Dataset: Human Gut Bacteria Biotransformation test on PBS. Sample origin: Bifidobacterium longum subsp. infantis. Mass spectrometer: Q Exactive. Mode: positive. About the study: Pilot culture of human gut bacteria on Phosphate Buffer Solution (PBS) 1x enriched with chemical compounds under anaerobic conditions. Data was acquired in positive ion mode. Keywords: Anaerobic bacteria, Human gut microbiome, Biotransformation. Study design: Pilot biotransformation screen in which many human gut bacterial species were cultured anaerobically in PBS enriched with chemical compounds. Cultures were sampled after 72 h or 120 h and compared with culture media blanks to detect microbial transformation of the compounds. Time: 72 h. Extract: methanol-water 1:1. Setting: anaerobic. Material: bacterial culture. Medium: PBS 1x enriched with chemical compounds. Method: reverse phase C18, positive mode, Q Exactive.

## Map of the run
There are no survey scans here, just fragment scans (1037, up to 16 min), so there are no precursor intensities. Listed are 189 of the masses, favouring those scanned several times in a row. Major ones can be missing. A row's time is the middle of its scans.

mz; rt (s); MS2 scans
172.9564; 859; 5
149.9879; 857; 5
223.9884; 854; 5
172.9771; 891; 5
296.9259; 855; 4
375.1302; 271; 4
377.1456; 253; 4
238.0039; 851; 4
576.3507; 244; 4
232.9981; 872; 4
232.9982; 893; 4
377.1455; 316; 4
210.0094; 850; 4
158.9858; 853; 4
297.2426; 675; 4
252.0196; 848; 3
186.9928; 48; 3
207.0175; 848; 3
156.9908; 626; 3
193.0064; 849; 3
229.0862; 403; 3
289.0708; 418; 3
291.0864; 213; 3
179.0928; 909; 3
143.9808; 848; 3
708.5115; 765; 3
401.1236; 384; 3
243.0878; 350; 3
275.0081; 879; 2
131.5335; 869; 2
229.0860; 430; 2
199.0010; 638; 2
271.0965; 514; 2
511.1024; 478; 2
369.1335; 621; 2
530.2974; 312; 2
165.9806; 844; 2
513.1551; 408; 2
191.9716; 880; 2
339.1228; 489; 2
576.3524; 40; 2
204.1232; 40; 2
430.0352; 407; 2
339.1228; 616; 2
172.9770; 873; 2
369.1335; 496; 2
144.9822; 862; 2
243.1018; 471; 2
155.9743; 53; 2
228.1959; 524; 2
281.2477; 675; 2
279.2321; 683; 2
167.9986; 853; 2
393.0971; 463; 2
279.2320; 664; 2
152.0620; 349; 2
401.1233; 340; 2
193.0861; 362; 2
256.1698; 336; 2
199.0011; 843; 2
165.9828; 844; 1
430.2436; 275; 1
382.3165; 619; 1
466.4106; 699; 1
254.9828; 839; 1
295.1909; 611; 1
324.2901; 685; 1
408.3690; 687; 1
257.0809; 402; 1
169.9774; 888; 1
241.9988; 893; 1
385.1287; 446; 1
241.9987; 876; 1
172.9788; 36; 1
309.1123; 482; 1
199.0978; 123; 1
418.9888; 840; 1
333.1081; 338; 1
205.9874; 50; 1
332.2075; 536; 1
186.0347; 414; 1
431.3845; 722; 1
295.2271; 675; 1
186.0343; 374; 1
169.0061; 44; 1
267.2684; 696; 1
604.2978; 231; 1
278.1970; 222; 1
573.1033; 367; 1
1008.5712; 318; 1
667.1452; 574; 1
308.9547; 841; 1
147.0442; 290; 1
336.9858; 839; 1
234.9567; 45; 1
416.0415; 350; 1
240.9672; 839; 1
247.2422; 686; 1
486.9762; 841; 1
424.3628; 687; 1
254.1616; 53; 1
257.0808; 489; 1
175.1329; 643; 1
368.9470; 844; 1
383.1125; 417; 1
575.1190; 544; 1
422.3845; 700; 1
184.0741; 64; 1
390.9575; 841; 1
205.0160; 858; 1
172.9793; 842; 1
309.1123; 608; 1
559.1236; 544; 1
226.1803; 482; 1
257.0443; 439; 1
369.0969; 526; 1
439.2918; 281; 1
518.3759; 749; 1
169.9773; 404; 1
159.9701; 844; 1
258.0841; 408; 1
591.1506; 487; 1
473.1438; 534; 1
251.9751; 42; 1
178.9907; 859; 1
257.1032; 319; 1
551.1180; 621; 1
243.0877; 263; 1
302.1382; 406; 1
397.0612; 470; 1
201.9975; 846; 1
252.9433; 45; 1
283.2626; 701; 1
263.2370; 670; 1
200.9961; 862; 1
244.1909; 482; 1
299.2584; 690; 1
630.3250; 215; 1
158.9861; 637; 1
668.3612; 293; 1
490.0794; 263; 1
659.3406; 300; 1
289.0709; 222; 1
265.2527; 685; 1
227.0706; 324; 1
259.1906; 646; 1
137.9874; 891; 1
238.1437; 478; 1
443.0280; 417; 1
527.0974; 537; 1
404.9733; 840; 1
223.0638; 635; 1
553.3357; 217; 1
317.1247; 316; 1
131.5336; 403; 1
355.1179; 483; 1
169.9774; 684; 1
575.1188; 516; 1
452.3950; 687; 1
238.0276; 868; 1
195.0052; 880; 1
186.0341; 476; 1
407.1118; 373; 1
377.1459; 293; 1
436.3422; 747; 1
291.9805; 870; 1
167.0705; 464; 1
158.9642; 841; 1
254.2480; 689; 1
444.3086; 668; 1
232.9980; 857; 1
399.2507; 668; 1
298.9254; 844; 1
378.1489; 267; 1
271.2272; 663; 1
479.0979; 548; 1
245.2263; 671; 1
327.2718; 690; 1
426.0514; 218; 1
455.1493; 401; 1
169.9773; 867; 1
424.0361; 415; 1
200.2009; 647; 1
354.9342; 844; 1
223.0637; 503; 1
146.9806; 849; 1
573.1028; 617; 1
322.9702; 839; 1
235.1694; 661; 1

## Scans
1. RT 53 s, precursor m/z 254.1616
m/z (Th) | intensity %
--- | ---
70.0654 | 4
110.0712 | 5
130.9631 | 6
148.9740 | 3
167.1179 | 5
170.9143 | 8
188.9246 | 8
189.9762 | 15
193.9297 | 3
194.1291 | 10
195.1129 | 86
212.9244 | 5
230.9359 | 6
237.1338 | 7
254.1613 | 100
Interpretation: [M+H]+ of C11H19N5O2; a weak lead is Verpacamide A, NC(N)=NCCCC1NC(=O)C2CCCN2C1=O or something close to it. Estimated probability 0.69. Likely class: Carboxylic acids and derivatives.

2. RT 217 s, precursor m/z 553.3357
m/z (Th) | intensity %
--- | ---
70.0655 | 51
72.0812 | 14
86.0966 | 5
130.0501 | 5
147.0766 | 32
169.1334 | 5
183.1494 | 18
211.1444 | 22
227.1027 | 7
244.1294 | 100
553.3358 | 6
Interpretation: [M+H]+ of C26H44N6O7; a weak lead is CC(C)CC(N)C(=O)N1CCCC1C(=O)NC(C(=O)N1CCCC1C(=O)NC(CCC(N)=O)C(=O)O)C(C)C or something close to it. Estimated probability 0.55.

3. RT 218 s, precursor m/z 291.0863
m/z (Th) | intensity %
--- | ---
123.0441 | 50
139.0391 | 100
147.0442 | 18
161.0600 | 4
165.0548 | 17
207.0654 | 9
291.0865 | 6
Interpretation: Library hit: epicatechin; C15H14O6; [M+H]+; Oc1cc(O)c2c(c1)OC(c1ccc(O)c(O)c1)C(O)C2. The spectrum does not separate it from 3`,4,4`,5,7-Pentahydroxyflavan (Oc1cc(O)c2c(c1)OC(c1ccc(O)c(O)c1)CC2O). Belongs to Phenylpropanoids and polyketides / Flavonoids.

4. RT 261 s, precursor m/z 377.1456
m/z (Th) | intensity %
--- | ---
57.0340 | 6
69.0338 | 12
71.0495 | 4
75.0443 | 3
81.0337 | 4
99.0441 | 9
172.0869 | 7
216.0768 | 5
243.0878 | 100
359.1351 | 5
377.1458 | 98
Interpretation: Level 2: Riboflavin | C17H20N4O6 | [M+H]+ | Cc1cc2nc3c(=O)[nH]c(=O)nc-3n(CC(O)C(O)C(O)CO)c2cc1C Isomers are not excluded. Compound class: Pteridines and derivatives.

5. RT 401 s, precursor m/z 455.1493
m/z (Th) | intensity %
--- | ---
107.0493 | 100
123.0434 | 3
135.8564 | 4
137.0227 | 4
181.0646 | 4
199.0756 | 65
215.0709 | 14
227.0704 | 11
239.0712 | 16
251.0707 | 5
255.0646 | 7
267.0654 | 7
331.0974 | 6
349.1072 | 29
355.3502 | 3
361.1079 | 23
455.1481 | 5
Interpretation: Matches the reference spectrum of epsilon-viniferin. Formula C28H22O6, ion [M+H]+, structure Oc1ccc(C=Cc2cc(O)cc3c2C(c2cc(O)cc(O)c2)C(c2ccc(O)cc2)O3)cc1. A positional isomer or stereoisomer could give the same spectrum. Belongs to 2-arylbenzofuran flavonoids.

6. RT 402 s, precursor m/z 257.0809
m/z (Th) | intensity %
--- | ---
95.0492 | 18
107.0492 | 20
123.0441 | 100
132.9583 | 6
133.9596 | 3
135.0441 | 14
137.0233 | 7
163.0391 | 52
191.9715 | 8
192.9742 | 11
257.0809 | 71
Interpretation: [M+H]+ of C15H12O4. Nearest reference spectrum Dihydrodaidzein, c1cc(C2COc3cc(O)ccc3C2=O)ccc1O; the fit is partial, so an isomer is as likely. (Phenylpropanoids and polyketides / Isoflavonoids)

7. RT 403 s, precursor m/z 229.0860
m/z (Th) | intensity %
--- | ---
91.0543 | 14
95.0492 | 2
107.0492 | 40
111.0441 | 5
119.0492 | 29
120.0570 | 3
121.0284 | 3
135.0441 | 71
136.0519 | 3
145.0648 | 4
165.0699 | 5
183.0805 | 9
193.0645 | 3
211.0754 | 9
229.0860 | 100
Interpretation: Precursor loses H2O to 211.0754, CH2O2 to 183.0805. Likely O=C1C=C(C=Cc2ccc(O)cc2)C=C(O)C1 (C14H12O3, [M+H]+). Estimated probability 0.75. Likely class: Stilbenes.
Ranked candidates for C14H12O3 [M+H]+: O=C1C=C(C=Cc2ccc(O)cc2)C=C(O)C1 0.75 | something else 0.25

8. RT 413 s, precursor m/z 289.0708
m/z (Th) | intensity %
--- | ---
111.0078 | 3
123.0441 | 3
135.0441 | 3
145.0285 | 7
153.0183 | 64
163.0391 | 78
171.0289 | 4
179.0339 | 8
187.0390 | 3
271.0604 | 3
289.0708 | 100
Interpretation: Likely Eriodictyol, O=C1CC(c2ccc(O)c(O)c2)Oc2cc(O)cc(O)c21 or a close isomer (C15H12O6, [M+H]+). Estimated probability 0.89. Likely class: Linear 1,3-diarylpropanoids.
Ranked candidates for C15H12O6 [M+H]+: Eriodictyol, O=C1CC(c2ccc(O)c(O)c2)Oc2cc(O)cc(O)c21 0.47 | 2',3,4,4',6'-pentahydroxychalcone, O=C(C=Cc1ccc(O)c(O)c1)c1c(O)cc(O)cc1O 0.22 | something else 0.31

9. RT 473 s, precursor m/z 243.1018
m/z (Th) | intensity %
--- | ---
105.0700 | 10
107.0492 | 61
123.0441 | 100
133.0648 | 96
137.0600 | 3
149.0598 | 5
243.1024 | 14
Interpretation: C15H14O3, seen as [M+H]+. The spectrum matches Equol, Oc1ccc(C2COc3cc(O)ccc3C2)cc1 (MSI level 2). No standard was run, so an isomer is possible. Class: Isoflavonoids.

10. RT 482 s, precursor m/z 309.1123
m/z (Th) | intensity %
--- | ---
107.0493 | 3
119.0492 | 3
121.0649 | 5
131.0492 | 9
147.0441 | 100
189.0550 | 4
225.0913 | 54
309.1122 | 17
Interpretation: Level 2: Bisdemethoxycurcumin | C19H16O4 | [M+H]+ | C(C(=O)C=Cc1ccc(O)cc1)C(=O)C=Cc1ccc(O)cc1 The spectrum does not separate it from 5-hydroxy-1,7-bis(4-hydroxyphenyl)hepta-1,4,6-trien-3-one (O=C(C=Cc1ccc(O)cc1)C=C(O)C=Cc1ccc(O)cc1). Belongs to Phenylpropanoids and polyketides / Diarylheptanoids.

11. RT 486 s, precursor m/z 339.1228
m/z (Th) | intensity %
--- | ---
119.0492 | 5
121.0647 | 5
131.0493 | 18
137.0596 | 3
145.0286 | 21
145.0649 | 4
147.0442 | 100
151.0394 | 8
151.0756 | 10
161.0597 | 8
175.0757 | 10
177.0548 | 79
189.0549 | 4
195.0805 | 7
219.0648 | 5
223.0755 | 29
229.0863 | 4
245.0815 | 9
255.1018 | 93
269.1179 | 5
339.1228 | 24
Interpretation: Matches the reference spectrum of Demethoxycurcumin. Formula C20H18O5, ion [M+H]+, structure COc1cc(C=CC(=O)CC(=O)C=Cc2ccc(O)cc2)ccc1O. Class: Phenylpropanoids and polyketides > Diarylheptanoids.

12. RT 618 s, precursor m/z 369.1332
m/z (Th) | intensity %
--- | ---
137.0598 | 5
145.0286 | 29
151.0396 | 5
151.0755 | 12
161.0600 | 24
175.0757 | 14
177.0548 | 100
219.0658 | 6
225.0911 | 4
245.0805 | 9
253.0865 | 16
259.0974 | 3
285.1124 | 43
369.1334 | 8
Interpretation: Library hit: curcumin; C21H20O6; [M+H]+; c1(OC)cc(C=CC(=O)CC(=O)C=Cc2ccc(O)c(OC)c2)ccc1O. The isomer COc1ccc(C=CC(=O)CC(=O)C=Cc2cccc(O)c2OC)cc1O fits about as well. Class: Phenylpropanoids and polyketides > Diarylheptanoids.

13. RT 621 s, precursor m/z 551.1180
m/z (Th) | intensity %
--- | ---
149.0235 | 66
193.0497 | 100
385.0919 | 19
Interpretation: Likely O=C(O)c1ccc(C(=O)OCCOC(=O)c2ccc(C(=O)OCCOC(=O)c3ccc(C(=O)O)cc3)cc2)cc1 (C28H22O12, [M+H]+). Estimated probability 0.74. Likely class: Carboxylic acids and derivatives.
Ranked candidates for C28H22O12 [M+H]+: O=C(O)c1ccc(C(=O)OCCOC(=O)c2ccc(C(=O)OCCOC(=O)c3ccc(C(=O)O)cc3)cc2)cc1 0.74 | something else 0.26

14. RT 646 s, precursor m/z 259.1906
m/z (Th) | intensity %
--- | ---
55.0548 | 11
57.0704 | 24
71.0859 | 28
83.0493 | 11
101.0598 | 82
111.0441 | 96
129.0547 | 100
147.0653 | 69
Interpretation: Likely Mono(2-ethylhexyl) adipate, CCCCC(CC)COC(=O)CCCCC(=O)O or a close isomer (C14H26O4, [M+H]+). Estimated probability 0.83. Likely class: Fatty Acyls.
Ranked candidates for C14H26O4 [M+H]+: Mono(2-ethylhexyl) adipate, CCCCC(CC)COC(=O)CCCCC(=O)O 0.40 | Diisobutyl adipate, CC(C)COC(=O)CCCCC(=O)OCC(C)C 0.04 | something else 0.56

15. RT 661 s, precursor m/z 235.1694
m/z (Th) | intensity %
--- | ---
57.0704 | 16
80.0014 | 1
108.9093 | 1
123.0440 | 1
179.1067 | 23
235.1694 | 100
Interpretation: Precursor loses C4H8 to 179.1067. Likely 3,5-Ditert-butyl-4-hydroxybenzaldehyde, CC(C)(C)c1cc(C=O)cc(C(C)(C)C)c1O (C15H22O2, [M+H]+). Estimated probability 0.88.
Ranked candidates for C15H22O2 [M+H]+: 3,5-Ditert-butyl-4-hydroxybenzaldehyde, CC(C)(C)c1cc(C=O)cc(C(C)(C)C)c1O 0.88 | 3,5-Di-tert-butylsalicylaldehyde, CC(C)(C)c1cc(C=O)c(O)c(C(C)(C)C)c1 0.06 | something else 0.06

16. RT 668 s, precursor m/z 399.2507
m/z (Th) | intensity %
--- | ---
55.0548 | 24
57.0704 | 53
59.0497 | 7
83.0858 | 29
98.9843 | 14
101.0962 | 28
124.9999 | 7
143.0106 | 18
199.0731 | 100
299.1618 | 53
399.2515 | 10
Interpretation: [M+H]+ of C18H39O7P: Tri(butoxyethyl)phosphate, CCCCOCCOP(=O)(OCCOCCCC)OCCOCCCC. Estimated probability 0.97. Likely class: Organic phosphoric acids and derivatives.
Ranked candidates for C18H39O7P [M+H]+: Tri(butoxyethyl)phosphate, CCCCOCCOP(=O)(OCCOCCCC)OCCOCCCC 0.97 | something else 0.03

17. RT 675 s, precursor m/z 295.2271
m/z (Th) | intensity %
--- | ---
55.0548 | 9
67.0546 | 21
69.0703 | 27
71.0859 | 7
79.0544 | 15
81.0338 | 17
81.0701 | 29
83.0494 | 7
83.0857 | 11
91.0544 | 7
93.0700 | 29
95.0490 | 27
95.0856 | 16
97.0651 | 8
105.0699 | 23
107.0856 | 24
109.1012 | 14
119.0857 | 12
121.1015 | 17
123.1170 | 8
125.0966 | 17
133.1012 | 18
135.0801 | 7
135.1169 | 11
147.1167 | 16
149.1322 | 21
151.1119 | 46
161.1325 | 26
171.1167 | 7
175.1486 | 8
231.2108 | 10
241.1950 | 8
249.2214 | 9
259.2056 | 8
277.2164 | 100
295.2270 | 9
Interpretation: Precursor loses H2O to 277.2164. Tentatively the lipid FA 18:3;O (C18H30O3, [M+H]+). Estimated probability 0.55.

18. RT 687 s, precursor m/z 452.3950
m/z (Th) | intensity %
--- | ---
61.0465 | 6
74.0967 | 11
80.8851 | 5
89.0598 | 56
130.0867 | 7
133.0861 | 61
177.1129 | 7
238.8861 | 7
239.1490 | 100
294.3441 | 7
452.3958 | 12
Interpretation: Likely CCCCCCCCCCCCCCOCCOCCOCCOCCOCCO or a close isomer (C24H50O6, [M+NH4]+). Estimated probability 0.73. Likely class: Organooxygen compounds.

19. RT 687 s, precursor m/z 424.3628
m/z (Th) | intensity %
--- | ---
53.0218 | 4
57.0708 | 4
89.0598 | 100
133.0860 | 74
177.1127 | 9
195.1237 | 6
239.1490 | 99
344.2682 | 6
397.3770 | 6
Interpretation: Likely Laureth-5, CCCCCCCCCCCCOCCOCCOCCOCCOCCO or a close isomer (C22H46O6, [M+NH4]+). Estimated probability 0.77. Likely class: Organooxygen compounds.
Ranked candidates for C22H46O6 [M+NH4]+: Laureth-5, CCCCCCCCCCCCOCCOCCOCCOCCOCCO 0.48 | CCCCCCCCCCC(C)OCCOCCOCCOCCOCCO 0.17 | CCCCCCCCCC(CC)OCCOCCOCCOCCOCCO 0.09 | CCCCCCCC(CCCC)OCCOCCOCCOCCOCCO 0.04 | something else 0.22

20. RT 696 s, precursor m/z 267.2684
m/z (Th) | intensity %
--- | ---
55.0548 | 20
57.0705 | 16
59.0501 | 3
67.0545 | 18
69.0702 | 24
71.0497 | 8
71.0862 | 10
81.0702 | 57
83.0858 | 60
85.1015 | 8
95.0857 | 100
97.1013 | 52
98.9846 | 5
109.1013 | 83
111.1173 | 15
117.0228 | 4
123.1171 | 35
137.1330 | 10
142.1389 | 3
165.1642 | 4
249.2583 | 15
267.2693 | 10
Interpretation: Precursor loses H2O to 249.2583. Tentatively the lipid FOH 18:2 (C18H34O, [M+H]+). Estimated probability 0.53.

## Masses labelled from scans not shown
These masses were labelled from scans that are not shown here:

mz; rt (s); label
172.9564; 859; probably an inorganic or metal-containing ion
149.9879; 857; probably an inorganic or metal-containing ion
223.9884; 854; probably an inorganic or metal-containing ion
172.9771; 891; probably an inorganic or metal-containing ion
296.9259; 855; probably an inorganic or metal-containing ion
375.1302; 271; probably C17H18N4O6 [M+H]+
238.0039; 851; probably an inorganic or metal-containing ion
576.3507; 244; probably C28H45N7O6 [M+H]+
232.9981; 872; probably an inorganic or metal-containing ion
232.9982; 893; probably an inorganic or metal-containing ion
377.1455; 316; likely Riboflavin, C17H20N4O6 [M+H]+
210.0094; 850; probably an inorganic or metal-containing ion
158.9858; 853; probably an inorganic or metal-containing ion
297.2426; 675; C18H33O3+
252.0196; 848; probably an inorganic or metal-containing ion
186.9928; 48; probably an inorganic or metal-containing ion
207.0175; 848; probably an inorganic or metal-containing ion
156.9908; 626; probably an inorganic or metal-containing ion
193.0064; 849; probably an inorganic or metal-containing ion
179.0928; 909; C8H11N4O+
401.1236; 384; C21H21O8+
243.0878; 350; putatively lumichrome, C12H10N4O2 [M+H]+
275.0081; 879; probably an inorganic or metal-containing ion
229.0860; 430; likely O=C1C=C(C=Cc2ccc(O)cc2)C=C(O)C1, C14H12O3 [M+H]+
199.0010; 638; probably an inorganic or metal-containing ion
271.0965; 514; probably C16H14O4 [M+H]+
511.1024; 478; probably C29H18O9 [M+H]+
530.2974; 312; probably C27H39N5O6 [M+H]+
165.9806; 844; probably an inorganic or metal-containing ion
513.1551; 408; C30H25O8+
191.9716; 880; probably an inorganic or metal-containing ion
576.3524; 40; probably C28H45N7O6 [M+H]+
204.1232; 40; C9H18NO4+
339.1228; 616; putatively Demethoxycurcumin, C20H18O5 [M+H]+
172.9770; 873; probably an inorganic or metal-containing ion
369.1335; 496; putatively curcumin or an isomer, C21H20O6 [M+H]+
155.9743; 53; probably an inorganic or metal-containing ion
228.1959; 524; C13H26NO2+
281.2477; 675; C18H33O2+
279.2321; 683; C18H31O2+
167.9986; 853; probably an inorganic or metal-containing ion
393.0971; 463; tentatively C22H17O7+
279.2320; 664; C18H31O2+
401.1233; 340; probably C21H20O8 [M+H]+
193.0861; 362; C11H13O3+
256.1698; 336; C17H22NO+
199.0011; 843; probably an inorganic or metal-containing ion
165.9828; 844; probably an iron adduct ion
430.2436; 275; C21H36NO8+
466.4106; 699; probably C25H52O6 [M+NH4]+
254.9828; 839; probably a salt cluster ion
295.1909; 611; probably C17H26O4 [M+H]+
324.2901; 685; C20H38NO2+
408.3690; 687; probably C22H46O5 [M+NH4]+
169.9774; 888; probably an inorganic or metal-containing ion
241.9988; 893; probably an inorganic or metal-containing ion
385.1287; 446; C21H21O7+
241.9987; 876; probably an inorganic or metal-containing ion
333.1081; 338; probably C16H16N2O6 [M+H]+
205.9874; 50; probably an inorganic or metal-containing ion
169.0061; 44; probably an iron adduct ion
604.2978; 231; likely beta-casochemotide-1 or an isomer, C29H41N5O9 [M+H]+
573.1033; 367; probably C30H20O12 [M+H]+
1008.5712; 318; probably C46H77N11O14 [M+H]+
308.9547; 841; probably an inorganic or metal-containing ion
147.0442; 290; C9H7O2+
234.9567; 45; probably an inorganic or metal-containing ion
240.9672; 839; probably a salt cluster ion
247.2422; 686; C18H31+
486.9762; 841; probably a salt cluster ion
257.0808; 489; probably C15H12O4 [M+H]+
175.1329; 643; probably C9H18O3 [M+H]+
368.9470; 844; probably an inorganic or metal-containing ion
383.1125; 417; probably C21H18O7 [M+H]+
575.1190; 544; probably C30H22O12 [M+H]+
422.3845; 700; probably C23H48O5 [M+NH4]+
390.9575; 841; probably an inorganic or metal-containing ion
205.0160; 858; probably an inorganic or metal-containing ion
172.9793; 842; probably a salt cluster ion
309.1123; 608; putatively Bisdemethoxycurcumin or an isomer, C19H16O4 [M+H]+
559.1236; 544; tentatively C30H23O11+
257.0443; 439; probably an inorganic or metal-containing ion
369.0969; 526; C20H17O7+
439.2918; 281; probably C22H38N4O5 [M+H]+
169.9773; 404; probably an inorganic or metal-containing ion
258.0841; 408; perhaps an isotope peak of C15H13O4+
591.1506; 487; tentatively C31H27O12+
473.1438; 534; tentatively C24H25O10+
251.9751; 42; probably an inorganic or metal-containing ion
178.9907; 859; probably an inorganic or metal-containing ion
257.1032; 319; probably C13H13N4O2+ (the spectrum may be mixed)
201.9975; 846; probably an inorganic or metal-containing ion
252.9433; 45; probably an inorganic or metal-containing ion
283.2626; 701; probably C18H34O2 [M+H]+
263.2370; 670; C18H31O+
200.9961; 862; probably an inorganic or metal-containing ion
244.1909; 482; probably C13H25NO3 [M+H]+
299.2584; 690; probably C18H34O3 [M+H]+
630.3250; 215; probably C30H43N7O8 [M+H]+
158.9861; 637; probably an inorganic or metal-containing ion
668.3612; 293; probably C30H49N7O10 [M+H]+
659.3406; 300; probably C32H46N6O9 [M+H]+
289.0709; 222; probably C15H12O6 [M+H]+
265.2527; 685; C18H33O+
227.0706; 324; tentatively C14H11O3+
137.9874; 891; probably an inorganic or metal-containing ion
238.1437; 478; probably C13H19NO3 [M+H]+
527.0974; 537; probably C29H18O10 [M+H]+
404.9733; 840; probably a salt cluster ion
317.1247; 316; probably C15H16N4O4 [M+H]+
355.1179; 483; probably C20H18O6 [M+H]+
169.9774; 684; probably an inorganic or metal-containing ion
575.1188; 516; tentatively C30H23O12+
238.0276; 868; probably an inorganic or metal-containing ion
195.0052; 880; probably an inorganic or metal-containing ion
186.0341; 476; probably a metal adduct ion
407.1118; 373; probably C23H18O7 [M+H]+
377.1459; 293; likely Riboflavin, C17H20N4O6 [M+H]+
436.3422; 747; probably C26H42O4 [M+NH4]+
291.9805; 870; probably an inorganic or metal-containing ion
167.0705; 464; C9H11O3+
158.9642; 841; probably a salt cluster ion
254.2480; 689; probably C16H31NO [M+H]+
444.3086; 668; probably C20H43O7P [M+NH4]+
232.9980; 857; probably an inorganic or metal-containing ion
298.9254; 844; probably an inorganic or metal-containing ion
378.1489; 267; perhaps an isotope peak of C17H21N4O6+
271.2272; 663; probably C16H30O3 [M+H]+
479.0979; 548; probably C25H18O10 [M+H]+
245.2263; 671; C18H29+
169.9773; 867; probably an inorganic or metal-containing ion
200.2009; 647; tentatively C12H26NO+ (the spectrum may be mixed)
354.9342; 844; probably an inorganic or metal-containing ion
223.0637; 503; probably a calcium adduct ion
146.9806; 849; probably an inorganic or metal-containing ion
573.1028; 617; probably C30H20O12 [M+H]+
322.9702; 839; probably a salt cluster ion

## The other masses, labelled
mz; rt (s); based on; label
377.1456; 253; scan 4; putatively Riboflavin, C17H20N4O6 [M+H]+
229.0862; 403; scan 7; likely O=C1C=C(C=Cc2ccc(O)cc2)C=C(O)C1, C14H12O3 [M+H]+
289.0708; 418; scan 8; likely Eriodictyol or an isomer, C15H12O6 [M+H]+
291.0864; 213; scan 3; putatively epicatechin or an isomer, C15H14O6 [M+H]+
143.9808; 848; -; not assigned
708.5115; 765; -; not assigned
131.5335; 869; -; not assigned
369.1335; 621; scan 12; putatively curcumin or an isomer, C21H20O6 [M+H]+
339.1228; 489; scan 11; putatively Demethoxycurcumin, C20H18O5 [M+H]+
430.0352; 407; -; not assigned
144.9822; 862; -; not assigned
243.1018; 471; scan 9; putatively Equol, C15H14O3 [M+H]+
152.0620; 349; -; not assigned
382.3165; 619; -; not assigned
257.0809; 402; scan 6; tentatively Dihydrodaidzein or an isomer, C15H12O4 [M+H]+
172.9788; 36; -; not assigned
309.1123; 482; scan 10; putatively Bisdemethoxycurcumin or an isomer, C19H16O4 [M+H]+
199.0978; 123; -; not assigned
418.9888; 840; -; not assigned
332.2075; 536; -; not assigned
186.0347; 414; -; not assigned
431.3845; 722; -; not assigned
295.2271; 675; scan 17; tentatively FA 18:3;O, C18H30O3 [M+H]+
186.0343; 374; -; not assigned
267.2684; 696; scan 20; tentatively FOH 18:2, C18H34O [M+H]+
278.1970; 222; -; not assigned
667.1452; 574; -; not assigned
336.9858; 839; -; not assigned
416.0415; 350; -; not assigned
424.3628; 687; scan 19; likely Laureth-5 or an isomer, C22H46O6 [M+NH4]+, usually a lab contaminant
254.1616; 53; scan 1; tentatively Verpacamide A or an isomer, C11H19N5O2 [M+H]+
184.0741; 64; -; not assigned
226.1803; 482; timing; probably [M+H-H2O]+ of the molecule that gives 244.1909 (C13H25NO3)
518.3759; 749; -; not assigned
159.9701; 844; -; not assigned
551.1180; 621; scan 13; likely O=C(O)c1ccc(C(=O)OCCOC(=O)c2ccc(C(=O)OCCOC(=O)c3ccc(C(=O)O)cc3)cc2)cc1, C28H22O12 [M+H]+, usually a lab contaminant
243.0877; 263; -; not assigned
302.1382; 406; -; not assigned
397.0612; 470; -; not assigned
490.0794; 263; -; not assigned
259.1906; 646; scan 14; likely Mono(2-ethylhexyl) adipate or an isomer, C14H26O4 [M+H]+, usually a lab contaminant
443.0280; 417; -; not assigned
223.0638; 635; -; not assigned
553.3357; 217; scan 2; tentatively CC(C)CC(N)C(=O)N1CCCC1C(=O)NC(C(=O)N1CCCC1C(=O)NC(CCC(N)=O)C(=O)O)C(C)C or an isomer, C26H44N6O7 [M+H]+
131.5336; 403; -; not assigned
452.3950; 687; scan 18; likely CCCCCCCCCCCCCCOCCOCCOCCOCCOCCO or an isomer, C24H50O6 [M+NH4]+, usually a lab contaminant
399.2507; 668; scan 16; Tri(butoxyethyl)phosphate, C18H39O7P [M+H]+, usually a lab contaminant
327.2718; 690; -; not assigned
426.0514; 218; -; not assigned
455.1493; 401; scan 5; putatively epsilon-viniferin, C28H22O6 [M+H]+
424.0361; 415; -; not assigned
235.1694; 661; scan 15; likely 3,5-Ditert-butyl-4-hydroxybenzaldehyde, C15H22O2 [M+H]+, usually a lab contaminant

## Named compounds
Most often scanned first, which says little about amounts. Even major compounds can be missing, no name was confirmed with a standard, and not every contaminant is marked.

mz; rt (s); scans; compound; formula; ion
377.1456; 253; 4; putatively Riboflavin; C17H20N4O6; [M+H]+
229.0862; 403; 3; likely O=C1C=C(C=Cc2ccc(O)cc2)C=C(O)C1; C14H12O3; [M+H]+
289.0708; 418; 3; likely Eriodictyol or an isomer; C15H12O6; [M+H]+
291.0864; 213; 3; putatively epicatechin or an isomer; C15H14O6; [M+H]+
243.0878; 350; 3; putatively lumichrome; C12H10N4O2; [M+H]+
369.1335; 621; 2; putatively curcumin or an isomer; C21H20O6; [M+H]+
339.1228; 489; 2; putatively Demethoxycurcumin; C20H18O5; [M+H]+
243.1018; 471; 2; putatively Equol; C15H14O3; [M+H]+
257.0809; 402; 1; tentatively Dihydrodaidzein or an isomer; C15H12O4; [M+H]+
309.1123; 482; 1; putatively Bisdemethoxycurcumin or an isomer; C19H16O4; [M+H]+
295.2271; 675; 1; tentatively FA 18:3;O; C18H30O3; [M+H]+
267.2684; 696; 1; tentatively FOH 18:2; C18H34O; [M+H]+
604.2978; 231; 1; likely beta-casochemotide-1 or an isomer; C29H41N5O9; [M+H]+
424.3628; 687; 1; likely Laureth-5 or an isomer, usually a lab contaminant; C22H46O6; [M+NH4]+
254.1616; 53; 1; tentatively Verpacamide A or an isomer; C11H19N5O2; [M+H]+
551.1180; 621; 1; likely O=C(O)c1ccc(C(=O)OCCOC(=O)c2ccc(C(=O)OCCOC(=O)c3ccc(C(=O)O)cc3)cc2)cc1, usually a lab contaminant; C28H22O12; [M+H]+
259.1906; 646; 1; likely Mono(2-ethylhexyl) adipate or an isomer, usually a lab contaminant; C14H26O4; [M+H]+
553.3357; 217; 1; tentatively CC(C)CC(N)C(=O)N1CCCC1C(=O)NC(C(=O)N1CCCC1C(=O)NC(CCC(N)=O)C(=O)O)C(C)C or an isomer; C26H44N6O7; [M+H]+
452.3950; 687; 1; likely CCCCCCCCCCCCCCOCCOCCOCCOCCOCCO or an isomer, usually a lab contaminant; C24H50O6; [M+NH4]+
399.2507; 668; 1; Tri(butoxyethyl)phosphate, usually a lab contaminant; C18H39O7P; [M+H]+
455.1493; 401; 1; putatively epsilon-viniferin; C28H22O6; [M+H]+
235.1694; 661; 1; likely 3,5-Ditert-butyl-4-hydroxybenzaldehyde, usually a lab contaminant; C15H22O2; [M+H]+